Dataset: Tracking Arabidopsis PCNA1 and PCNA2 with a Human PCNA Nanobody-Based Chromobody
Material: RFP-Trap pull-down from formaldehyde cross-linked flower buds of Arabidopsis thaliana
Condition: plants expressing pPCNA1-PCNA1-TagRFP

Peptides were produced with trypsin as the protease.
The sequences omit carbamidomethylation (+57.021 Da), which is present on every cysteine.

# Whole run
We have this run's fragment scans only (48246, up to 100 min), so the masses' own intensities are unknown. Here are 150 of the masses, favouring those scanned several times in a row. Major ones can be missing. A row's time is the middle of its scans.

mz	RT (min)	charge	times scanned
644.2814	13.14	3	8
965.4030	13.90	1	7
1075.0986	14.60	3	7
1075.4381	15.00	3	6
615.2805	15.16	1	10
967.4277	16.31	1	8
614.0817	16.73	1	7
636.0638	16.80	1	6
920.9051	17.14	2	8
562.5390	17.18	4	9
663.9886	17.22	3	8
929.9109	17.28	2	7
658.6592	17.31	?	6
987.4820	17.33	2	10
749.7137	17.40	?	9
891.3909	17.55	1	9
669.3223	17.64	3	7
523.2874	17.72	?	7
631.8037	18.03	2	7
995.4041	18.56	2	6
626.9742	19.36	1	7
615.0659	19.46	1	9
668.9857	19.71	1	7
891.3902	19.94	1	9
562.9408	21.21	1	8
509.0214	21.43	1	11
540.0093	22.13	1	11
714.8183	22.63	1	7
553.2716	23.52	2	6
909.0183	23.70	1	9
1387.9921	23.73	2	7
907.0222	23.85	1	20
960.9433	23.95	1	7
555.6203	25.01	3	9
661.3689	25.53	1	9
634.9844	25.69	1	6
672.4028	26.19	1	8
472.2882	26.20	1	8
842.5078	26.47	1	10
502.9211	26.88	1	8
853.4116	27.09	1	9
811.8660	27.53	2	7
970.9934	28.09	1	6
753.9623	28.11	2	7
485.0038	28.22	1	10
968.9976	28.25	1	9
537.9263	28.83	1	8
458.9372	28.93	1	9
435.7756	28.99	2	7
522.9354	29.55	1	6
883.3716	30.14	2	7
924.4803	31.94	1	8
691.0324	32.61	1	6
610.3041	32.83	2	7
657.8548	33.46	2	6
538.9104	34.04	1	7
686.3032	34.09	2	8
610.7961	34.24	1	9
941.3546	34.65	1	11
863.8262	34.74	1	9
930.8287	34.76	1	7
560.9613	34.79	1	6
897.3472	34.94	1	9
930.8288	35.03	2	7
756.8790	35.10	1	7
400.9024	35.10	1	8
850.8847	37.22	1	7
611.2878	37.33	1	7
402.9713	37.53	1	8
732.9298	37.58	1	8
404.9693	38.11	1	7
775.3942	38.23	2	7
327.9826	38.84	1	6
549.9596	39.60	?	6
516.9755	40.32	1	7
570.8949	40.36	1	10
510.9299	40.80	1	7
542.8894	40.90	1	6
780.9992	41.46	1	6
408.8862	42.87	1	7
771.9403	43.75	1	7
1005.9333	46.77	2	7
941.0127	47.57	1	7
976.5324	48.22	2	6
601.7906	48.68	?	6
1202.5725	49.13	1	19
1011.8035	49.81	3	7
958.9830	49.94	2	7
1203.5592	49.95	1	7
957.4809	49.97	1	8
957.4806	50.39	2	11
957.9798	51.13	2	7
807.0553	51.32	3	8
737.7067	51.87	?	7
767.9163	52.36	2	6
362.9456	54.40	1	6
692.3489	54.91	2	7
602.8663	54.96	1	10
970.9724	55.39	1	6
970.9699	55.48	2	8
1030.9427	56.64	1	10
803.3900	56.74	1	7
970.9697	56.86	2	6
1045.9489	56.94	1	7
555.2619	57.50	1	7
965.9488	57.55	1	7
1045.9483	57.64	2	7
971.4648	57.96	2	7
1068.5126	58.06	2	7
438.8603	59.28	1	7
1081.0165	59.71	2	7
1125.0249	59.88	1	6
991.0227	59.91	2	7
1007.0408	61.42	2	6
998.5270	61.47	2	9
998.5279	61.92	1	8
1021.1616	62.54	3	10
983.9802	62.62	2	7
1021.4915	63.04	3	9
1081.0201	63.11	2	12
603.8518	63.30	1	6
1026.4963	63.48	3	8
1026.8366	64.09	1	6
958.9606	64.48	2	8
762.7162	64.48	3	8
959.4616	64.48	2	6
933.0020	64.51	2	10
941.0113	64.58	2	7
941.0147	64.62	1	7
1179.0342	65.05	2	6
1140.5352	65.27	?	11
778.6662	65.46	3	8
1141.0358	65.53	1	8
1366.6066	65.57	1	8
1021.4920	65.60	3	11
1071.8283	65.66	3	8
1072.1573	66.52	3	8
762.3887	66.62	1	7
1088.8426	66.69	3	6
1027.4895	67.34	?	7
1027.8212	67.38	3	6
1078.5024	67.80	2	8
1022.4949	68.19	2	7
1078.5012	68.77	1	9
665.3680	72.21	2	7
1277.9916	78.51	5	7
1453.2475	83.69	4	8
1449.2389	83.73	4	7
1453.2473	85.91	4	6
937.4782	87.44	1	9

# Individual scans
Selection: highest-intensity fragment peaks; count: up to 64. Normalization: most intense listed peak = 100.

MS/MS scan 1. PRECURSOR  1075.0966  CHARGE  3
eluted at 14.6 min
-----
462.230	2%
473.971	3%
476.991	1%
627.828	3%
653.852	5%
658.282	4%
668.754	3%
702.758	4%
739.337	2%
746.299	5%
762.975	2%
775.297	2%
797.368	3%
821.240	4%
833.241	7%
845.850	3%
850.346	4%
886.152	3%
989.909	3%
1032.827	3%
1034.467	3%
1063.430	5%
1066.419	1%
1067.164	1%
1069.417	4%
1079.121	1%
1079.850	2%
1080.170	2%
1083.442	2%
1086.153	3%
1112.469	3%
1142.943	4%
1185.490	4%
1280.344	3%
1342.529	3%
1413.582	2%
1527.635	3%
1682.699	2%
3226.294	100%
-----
Interpretation: GGSGGSHGGGSGFGGESGGSYGGGEEASGSGGGYGGGSGK [tentative]
From: Keratin, type I cytoskeletal 9 (KRT9, P35527, Homo sapiens) (or a close relative), a common contaminant, if the peptide is right
Labelled peaks: 462.230 [y6]; 739.337 [y9 +GGY]; 1413.582 [y17]; 1527.635 [y19 +GG]; 845.850 [y20²⁺ +Y]; 989.909 [y24²⁺]; 1342.529 [y33²⁺]; 1069.417 [prec-NH3³⁺]

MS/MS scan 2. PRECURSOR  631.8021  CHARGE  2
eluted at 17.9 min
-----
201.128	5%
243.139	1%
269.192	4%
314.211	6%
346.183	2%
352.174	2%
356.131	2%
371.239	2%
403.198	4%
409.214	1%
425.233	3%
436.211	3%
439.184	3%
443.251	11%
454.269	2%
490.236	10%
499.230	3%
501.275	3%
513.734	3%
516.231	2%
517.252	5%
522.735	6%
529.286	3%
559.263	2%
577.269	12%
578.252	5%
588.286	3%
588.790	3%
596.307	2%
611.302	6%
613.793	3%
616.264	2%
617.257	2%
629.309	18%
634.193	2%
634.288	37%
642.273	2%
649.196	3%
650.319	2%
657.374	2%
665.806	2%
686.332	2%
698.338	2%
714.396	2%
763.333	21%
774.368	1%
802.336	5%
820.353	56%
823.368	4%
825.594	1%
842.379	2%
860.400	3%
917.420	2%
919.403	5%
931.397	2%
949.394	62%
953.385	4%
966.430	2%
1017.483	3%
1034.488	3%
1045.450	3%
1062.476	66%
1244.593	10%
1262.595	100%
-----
Interpretation: SLLEGEGSSGGGGR [confident]
From: Keratin, type I cytoskeletal 10 (KRT10, P13645, Homo sapiens) (or a close relative), a common contaminant
Labelled peaks: 346.183 [y4]; 490.236 [y6 +SG]; 577.269 [y7 +S]; 634.288 [y8 +G]; 763.333 [y9 +E]; 820.353 [y10 +G]; 949.394 [y11 +E]; 1062.476 [y12 +L]; 588.286 [y13²⁺ +L]; 314.211 [b3 +SLL]; 443.251 [b4 +E]; 629.309 [b6 +GE]; 686.332 [b7 +G]; 860.400 [b9 +SS]; 917.420 [b10 +G]; 559.263 [y7-H2O]; 617.257 [y8-NH3]; 802.336 [y10-H2O]; 1045.450 [y12-NH3]; 522.735 [y12-H2O²⁺]; 425.233 [b4-H2O]; 611.302 [b6-H2O]; 842.379 [b9-H2O]; 1262.595 [prec]; 588.790 [y13²⁺ isotope]

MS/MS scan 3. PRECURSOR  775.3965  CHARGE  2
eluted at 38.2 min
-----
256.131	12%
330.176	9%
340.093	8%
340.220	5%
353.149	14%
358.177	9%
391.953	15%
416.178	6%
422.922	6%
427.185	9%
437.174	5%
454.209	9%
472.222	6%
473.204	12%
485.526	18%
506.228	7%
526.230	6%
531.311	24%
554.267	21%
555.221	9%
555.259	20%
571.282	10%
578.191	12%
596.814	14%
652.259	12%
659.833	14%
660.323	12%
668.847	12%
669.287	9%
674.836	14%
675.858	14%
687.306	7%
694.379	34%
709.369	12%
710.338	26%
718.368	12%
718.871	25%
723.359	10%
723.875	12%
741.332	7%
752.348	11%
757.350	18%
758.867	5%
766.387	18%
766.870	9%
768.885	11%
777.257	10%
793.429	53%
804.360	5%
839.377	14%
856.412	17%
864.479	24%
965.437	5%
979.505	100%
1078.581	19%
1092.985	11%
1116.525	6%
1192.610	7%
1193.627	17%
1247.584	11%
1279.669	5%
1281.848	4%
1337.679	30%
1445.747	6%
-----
Interpretation: NVGSNVDAVYEVGVK [confident]
From: Subtilisin-like protease SBT1.4 (SBT1.4, Q9LVJ1)
Labelled peaks: 531.311 [y5]; 694.379 [y6 +Y]; 864.479 [y8 +AV]; 979.505 [y9 +D]; 1078.581 [y10 +V]; 1192.610 [y11 +N]; 596.814 [y11²⁺]; 1279.669 [y12 +S]; 668.847 [y13²⁺ +G]; 718.368 [y14²⁺ +V]; 358.177 [b4]; 472.222 [b5 +N]; 571.282 [b6 +V]; 757.350 [b8 +DA]; 856.412 [b9 +V]; 1247.584 [b12 +YEV]; 659.833 [y13-H2O²⁺]; 660.323 [y13-NH3²⁺]; 709.369 [y14-H2O²⁺]; 454.209 [b5-H2O]; 554.267 [b6-NH3]; 669.287 [b7-NH3]; 839.377 [b9-NH3]; 330.176 [a4]; 766.387 [prec-H2O²⁺]; 766.870 [prec-NH3²⁺]; 416.178 [internal SNVD]

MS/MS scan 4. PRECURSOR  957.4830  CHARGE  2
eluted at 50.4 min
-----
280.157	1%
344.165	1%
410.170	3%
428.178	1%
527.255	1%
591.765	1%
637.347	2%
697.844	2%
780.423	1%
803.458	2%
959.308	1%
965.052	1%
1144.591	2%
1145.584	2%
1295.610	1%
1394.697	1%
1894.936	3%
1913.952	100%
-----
Interpretation: [-17.0265]-QNTTVDKPEDAIVIEMK [fairly confident]
From: Proliferating cellular nuclear antigen 1 (PCNA, Q9M7Q7)
Labelled peaks: 803.458 [y7]; 1144.591 [y10 +PED]; 428.178 [b4]; 527.255 [b5 +V]; 591.765 [b11²⁺]; 1295.610 [b12 +I]; 1394.697 [b13 +V]; 697.844 [b13²⁺]; 410.170 [b4-H2O]; 1913.952 [prec]

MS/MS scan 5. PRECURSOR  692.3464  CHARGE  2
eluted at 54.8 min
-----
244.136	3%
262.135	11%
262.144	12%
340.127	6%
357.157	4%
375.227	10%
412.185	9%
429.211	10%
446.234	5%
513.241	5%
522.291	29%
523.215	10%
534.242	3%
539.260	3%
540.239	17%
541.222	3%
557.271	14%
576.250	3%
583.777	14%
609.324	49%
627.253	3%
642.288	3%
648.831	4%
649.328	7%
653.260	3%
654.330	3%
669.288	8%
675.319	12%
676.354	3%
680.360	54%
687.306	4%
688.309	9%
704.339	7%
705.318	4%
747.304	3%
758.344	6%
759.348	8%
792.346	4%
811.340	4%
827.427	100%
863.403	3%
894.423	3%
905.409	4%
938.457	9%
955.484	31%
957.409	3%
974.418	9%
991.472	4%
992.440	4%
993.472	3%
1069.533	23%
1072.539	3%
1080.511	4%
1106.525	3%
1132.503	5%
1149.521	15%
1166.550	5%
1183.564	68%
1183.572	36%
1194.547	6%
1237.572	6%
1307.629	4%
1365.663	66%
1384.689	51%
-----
Interpretation: SLNNQFASFIDK [confident]
From: Keratin, type II cytoskeletal 1 (KRT1, P04264, Homo sapiens) (or a close relative), a common contaminant
Labelled peaks: 262.144 [y2 +DK]; 375.227 [y3 +I]; 522.291 [y4 +F]; 609.324 [y5 +S]; 680.360 [y6 +A]; 827.427 [y7 +F]; 955.484 [y8 +Q]; 1069.533 [y9 +N]; 1183.572 [y10 +N]; 648.831 [y11²⁺ +L]; 429.211 [b4]; 557.271 [b5 +Q]; 704.339 [b6 +F]; 1237.572 [b11]; 938.457 [y8-NH3]; 1166.550 [y10-NH3]; 583.777 [y10-NH3²⁺]; 412.185 [b4-NH3]; 539.260 [b5-H2O]; 540.239 [b5-NH3]; 687.306 [b6-NH3]; 758.344 [b7-NH3]; 991.472 [b9-H2O]; 992.440 [b9-NH3]

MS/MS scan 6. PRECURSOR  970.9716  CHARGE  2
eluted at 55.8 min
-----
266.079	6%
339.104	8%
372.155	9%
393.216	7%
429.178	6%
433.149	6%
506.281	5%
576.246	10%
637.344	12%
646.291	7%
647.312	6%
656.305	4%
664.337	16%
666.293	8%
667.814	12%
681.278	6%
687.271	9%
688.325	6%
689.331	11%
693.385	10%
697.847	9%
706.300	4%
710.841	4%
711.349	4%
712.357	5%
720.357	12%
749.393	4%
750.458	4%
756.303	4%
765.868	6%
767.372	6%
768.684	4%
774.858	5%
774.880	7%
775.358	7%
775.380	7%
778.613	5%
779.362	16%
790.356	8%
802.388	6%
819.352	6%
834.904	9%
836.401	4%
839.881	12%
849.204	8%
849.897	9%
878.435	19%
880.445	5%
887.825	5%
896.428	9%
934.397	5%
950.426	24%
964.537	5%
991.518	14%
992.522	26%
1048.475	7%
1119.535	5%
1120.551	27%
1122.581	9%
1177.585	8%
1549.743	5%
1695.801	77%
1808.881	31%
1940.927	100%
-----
Interpretation: LGEHNIDVLEGNEQFIN [confident]
From: Trypsin (P00761, Sus scrofa), a common contaminant
Labelled peaks: 393.216 [y3 +FIN]; 950.426 [y8]; 664.337 [b6]; 779.362 [b7 +D]; 878.435 [b8 +V]; 991.518 [b9 +L]; 1120.551 [b10 +E]; 1177.585 [b11 +G]; 710.841 [b13²⁺ +NE]; 774.858 [b14²⁺ +Q]; 1695.801 [b15 +F]; 1808.881 [b16 +I]; 647.312 [b6-NH3]; 765.868 [b14-H2O²⁺]; 839.881 [b15-NH3²⁺]; 896.428 [b16-NH3²⁺]; 1940.927 [prec]; 711.349 [b13²⁺ isotope]; 775.358 [b14²⁺ isotope]

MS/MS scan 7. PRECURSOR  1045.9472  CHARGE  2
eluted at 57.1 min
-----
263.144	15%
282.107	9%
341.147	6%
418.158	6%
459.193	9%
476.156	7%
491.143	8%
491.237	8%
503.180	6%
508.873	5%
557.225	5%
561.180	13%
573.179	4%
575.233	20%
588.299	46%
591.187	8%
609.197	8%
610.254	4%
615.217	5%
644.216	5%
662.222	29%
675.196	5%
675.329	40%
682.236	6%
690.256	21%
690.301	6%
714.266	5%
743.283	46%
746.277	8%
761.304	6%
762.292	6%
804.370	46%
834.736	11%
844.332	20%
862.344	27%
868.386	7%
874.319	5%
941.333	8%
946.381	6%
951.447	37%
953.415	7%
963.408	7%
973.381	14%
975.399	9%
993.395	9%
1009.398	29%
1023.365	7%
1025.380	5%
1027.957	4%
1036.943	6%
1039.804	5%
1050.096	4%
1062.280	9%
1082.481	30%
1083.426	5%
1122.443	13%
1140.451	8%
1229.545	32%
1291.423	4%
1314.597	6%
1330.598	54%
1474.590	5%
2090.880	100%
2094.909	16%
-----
Interpretation: ADDGSDTVTFMFESPTQDK [confident]
From: Proliferating cell nuclear antigen 2 (PCNA2, Q9ZW35)
Labelled peaks: 491.237 [y4]; 588.299 [y5 +P]; 675.329 [y6 +S]; 804.370 [y7 +E]; 951.447 [y8 +F]; 1082.481 [y9 +M]; 1229.545 [y10 +F]; 1330.598 [y11 +T]; 561.180 [b6]; 662.222 [b7 +T]; 761.304 [b8 +V]; 862.344 [b9 +T]; 1009.398 [b10 +F]; 1140.451 [b11 +M]; 644.216 [b7-H2O]; 743.283 [b8-H2O]; 844.332 [b9-H2O]; 1122.443 [b11-H2O]; 1036.943 [prec-H2O²⁺]; 2090.880 [prec]

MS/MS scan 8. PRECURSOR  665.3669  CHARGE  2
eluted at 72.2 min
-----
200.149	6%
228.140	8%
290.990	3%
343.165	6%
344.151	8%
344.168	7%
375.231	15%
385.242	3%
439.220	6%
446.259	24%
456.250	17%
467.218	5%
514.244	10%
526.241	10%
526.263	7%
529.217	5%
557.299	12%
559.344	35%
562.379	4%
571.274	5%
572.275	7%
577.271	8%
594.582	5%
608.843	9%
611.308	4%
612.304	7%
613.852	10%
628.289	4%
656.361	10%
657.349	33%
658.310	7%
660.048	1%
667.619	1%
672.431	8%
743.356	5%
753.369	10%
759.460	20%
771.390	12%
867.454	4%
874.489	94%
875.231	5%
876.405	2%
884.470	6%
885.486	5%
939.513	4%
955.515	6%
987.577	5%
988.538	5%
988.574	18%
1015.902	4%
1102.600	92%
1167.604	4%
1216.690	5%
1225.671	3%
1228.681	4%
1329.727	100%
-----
Interpretation: NLDLDSIIAEVK [confident]
From: Keratin, type II cytoskeletal 2 epidermal (KRT2, P35908, Homo sapiens) (or a close relative), a common contaminant
Labelled peaks: 375.231 [y3 +EVK]; 446.259 [y4 +A]; 559.344 [y5 +I]; 672.431 [y6 +I]; 759.460 [y7 +S]; 874.489 [y8 +D]; 987.577 [y9 +L]; 1102.600 [y10 +D]; 343.165 [b3 +NLD]; 456.250 [b4 +L]; 571.274 [b5 +D]; 658.310 [b6 +S]; 771.390 [b7 +I]; 884.470 [b8 +I]; 955.515 [b9 +A]; 439.220 [b4-NH3]; 753.369 [b7-H2O]; 867.454 [b8-NH3]; 656.361 [prec-H2O²⁺]; 1329.727 [prec]

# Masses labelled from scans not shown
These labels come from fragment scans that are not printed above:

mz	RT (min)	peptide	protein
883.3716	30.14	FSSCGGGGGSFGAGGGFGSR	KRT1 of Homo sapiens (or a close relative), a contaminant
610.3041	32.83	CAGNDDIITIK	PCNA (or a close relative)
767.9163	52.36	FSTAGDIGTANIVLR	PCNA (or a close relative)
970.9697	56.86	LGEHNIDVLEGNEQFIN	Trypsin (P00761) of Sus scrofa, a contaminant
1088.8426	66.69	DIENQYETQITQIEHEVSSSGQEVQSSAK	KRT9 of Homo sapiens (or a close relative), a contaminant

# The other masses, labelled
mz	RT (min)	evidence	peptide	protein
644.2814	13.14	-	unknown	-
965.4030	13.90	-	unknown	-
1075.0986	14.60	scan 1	GGSGGSHGGGSGFGGESGGSYGGGEEASGSGGGYGGGSGK (uncertain)	KRT9 of Homo sapiens (or a close relative), a contaminant, if the peptide is right
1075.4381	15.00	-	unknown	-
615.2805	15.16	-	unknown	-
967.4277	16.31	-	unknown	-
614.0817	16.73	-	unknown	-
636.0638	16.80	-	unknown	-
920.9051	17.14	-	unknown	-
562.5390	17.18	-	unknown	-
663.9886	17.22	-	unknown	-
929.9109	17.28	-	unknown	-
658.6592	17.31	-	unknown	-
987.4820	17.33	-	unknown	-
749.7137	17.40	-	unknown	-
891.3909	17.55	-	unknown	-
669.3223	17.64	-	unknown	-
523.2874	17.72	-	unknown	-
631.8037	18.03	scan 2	SLLEGEGSSGGGGR	KRT10 of Homo sapiens (or a close relative), a contaminant
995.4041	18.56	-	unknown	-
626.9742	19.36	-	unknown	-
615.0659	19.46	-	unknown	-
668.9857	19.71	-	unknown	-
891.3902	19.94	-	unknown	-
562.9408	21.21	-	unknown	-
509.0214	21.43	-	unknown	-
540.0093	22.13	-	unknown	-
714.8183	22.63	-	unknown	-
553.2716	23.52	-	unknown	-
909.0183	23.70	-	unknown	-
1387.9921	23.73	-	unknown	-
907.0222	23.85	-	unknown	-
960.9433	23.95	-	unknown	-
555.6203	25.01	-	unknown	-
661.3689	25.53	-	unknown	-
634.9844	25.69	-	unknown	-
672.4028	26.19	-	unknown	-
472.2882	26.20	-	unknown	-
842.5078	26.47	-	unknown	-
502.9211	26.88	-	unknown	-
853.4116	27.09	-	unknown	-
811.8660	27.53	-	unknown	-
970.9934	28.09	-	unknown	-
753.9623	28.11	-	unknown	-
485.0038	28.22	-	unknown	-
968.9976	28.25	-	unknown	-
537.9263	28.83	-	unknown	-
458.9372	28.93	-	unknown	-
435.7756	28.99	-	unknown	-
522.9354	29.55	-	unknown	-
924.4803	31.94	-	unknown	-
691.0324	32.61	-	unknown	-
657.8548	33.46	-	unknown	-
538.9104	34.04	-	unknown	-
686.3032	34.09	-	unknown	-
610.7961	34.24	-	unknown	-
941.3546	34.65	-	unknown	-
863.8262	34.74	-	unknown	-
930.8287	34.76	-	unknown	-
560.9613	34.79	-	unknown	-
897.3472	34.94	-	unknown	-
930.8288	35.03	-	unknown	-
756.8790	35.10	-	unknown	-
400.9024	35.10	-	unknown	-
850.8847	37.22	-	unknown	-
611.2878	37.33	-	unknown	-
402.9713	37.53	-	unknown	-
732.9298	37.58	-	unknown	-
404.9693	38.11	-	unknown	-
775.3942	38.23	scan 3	NVGSNVDAVYEVGVK	SBT1.4
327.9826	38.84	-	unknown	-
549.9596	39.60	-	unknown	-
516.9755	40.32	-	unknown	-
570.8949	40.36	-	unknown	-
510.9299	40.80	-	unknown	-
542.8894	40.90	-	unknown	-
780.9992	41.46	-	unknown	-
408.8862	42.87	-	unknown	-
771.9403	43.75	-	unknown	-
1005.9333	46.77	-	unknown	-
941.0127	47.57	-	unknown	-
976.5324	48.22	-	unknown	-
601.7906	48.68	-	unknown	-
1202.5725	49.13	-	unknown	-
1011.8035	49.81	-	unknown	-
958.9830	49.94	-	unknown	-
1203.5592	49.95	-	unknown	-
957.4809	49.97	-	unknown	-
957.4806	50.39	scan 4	[-17.0265]-QNTTVDKPEDAIVIEMK	PCNA
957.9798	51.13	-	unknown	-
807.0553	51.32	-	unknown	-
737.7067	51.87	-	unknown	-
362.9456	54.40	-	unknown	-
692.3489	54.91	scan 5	SLNNQFASFIDK	KRT1 of Homo sapiens (or a close relative), a contaminant
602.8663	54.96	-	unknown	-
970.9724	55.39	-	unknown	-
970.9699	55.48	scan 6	LGEHNIDVLEGNEQFIN	Trypsin (P00761) of Sus scrofa, a contaminant
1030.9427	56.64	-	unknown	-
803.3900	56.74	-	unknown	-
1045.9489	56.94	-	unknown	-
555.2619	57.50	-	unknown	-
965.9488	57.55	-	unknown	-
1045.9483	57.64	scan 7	ADDGSDTVTFMFESPTQDK	PCNA2
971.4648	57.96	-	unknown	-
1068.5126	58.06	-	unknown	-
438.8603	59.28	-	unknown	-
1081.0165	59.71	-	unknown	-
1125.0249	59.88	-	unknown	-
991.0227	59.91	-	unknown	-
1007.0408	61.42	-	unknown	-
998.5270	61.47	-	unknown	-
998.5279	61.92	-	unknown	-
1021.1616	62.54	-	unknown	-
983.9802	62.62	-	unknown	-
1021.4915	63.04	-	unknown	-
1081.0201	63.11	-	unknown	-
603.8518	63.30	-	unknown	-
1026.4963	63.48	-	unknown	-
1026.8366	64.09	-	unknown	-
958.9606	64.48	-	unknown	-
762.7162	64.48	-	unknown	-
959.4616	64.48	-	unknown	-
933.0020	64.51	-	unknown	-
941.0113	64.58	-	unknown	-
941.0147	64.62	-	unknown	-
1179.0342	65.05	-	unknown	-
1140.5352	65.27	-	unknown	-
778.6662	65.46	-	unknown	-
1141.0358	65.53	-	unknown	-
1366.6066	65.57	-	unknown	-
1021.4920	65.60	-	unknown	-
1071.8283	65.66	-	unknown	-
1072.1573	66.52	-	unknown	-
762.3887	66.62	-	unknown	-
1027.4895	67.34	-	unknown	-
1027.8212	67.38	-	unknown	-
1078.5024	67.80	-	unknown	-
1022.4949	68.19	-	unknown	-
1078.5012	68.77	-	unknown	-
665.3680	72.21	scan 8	NLDLDSIIAEVK	KRT2 of Homo sapiens (or a close relative), a contaminant
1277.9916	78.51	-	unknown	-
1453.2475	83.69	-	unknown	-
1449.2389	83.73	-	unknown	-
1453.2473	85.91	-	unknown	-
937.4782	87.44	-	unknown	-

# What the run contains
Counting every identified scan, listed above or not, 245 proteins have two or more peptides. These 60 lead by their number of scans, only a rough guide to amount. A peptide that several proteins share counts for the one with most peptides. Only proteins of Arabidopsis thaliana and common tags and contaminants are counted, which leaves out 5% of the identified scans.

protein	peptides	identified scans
Proliferating cellular nuclear antigen 1 (PCNA, Q9M7Q7)	73	450
Keratin, type II cytoskeletal 1 (KRT1, P04264, Homo sapiens), a common contaminant	66	200
Keratin, type I cytoskeletal 10 (KRT10, P13645, Homo sapiens), a common contaminant	51	138
Trypsin (P00761, Sus scrofa), a common contaminant	20	117
Keratin, type I cytoskeletal 9 (KRT9, P35527, Homo sapiens), a common contaminant	40	111
Keratin, type II cytoskeletal 2 epidermal (KRT2, P35908, Homo sapiens), a common contaminant	33	82
Keratin, type I cytoskeletal 14 (KRT14, P02533, Homo sapiens), a common contaminant	23	38
Subtilisin-like protease SBT1.4 (SBT1.4, Q9LVJ1)	16	31
Keratin, type II cytoskeletal 6A (KRT6A, P02538, Homo sapiens), a common contaminant	21	29
Keratin, type II cytoskeletal 5 (KRT5, P13647, Homo sapiens), a common contaminant	18	24
Proliferating cell nuclear antigen 2 (PCNA2, Q9ZW35)	5	24
Coatomer subunit alpha-1 (At1g62020, Q94A40)	15	19
Ribulose bisphosphate carboxylase large chain (rbcL, O03042)	12	17
Keratin, type I cytoskeletal 16 (KRT16, P08779, Homo sapiens), a common contaminant	12	17
Heat shock 70 kDa protein 1 (HSP70-1, P22953)	11	16
Replication factor C subunit 1 (RFC1, Q9C587)	14	15
Beta-galactosidase (lacZ, P00722, Escherichia coli)	9	15
Desmoglein-1 (DSG1, Q02413, Homo sapiens), a common contaminant	9	15
Actin-7 (ACT7, P53492)	7	13
Coatomer subunit beta-1 (At4g31480, Q9SV21)	11	11
Coatomer subunit beta'-1 (At1g79990, Q9CAA0)	9	11
Replication factor C subunit 2 (RFC2, Q9CAM7)	9	11
Elongation factor 2 (LOS1, Q9ASR1)	9	11
Nucleosome assembly protein 1;2 (NAP1;2, Q9ZUP3)	6	11
Coatomer subunit alpha-2 (At2g21390, Q9SJT9)	8	10
Histone H4 (At1g07660, P59259)	4	10
Small ribosomal subunit protein bS1c (RPS1, Q93VC7)	8	9
Replication factor C subunit 5 (RFC5, Q9CAQ8)	8	9
Small ribosomal subunit protein uS2z (RPSaA, Q08682)	6	9
Photosystem II CP43 reaction center protein (psbC, P56778)	5	9
Large ribosomal subunit protein uL4y (RPL4D, P49691)	8	8
Polyprotein of EF-Ts, chloroplastic (PETs, Q9SZD6)	8	8
Phosphoribulokinase, chloroplastic (At1g32060, P25697)	7	8
Catalase-3 (CAT3, Q42547)	7	8
ATP synthase subunit beta, chloroplastic (atpB, P19366)	7	8
Adenosylhomocysteinase 1 (SAHH1, O23255)	7	8
ATP synthase subunit alpha, chloroplastic (atpA, P56757)	6	8
Fructose-bisphosphate aldolase 8, cytosolic (FBA8, Q9LF98)	6	8
Ribulose bisphosphate carboxylase/oxygenase activase, chloroplastic (RCA, P10896)	6	8
Vegetative storage protein 1 (VSP1, O49195)	5	8
Chlorophyll a-b binding protein 2, chloroplastic (LHCB1.1, P0CJ48) (or a close relative)	5	8
Large ribosomal subunit protein bL21c (RPL21, P51412)	5	8
Ribulose bisphosphate carboxylase small subunit 1A, chloroplastic (RBCS-1A, P10795)	5	8
ADP-ribosylation factor 1 (ARF1, P36397) (or a close relative)	4	8
Streptavidin (P22629, Streptomyces avidinii), a common contaminant	4	8
Tubulin beta-7 chain (TUBB7, P29515)	7	7
UDP-glucose 6-dehydrogenase 2 (UGD2, Q9LIA8)	6	7
Coatomer subunit delta (At5g05010, Q93Y22)	6	7
Nucleolin 1 (NUCL1, Q9FVQ1)	6	7
Heat shock 70 kDa protein 7, chloroplastic (HSP70-7, Q9LTX9) (or a close relative)	6	7
Small ribosomal subunit protein eS8z (RPS8A, Q93VG5)	6	7
Oxygen-evolving enhancer protein 3-1, chloroplastic (PSBQ1, Q9XFT3)	5	7
Subtilisin-like protease SBT1.5 (SBT1.5, Q9LUM3)	5	7
DNA ligase 1 (LIG1, Q42572)	5	7
Tubulin beta-3 chain (TUBB3, Q9ASR0)	2	7
Coatomer subunit beta'-2 (At1g52360, Q9C827)	6	6
Xyloglucan endotransglucosylase/hydrolase protein 4 (XTH4, Q39099)	6	6
Large ribosomal subunit protein uL6z/uL6y (RPL9B, P49209)	5	6
Immunoglobulin G-binding protein A (spa, P38507, Staphylococcus aureus), a common contaminant	5	6
Glyceraldehyde-3-phosphate dehydrogenase GAPC2, cytosolic (GAPC2, Q9FX54) (or a close relative)	4	6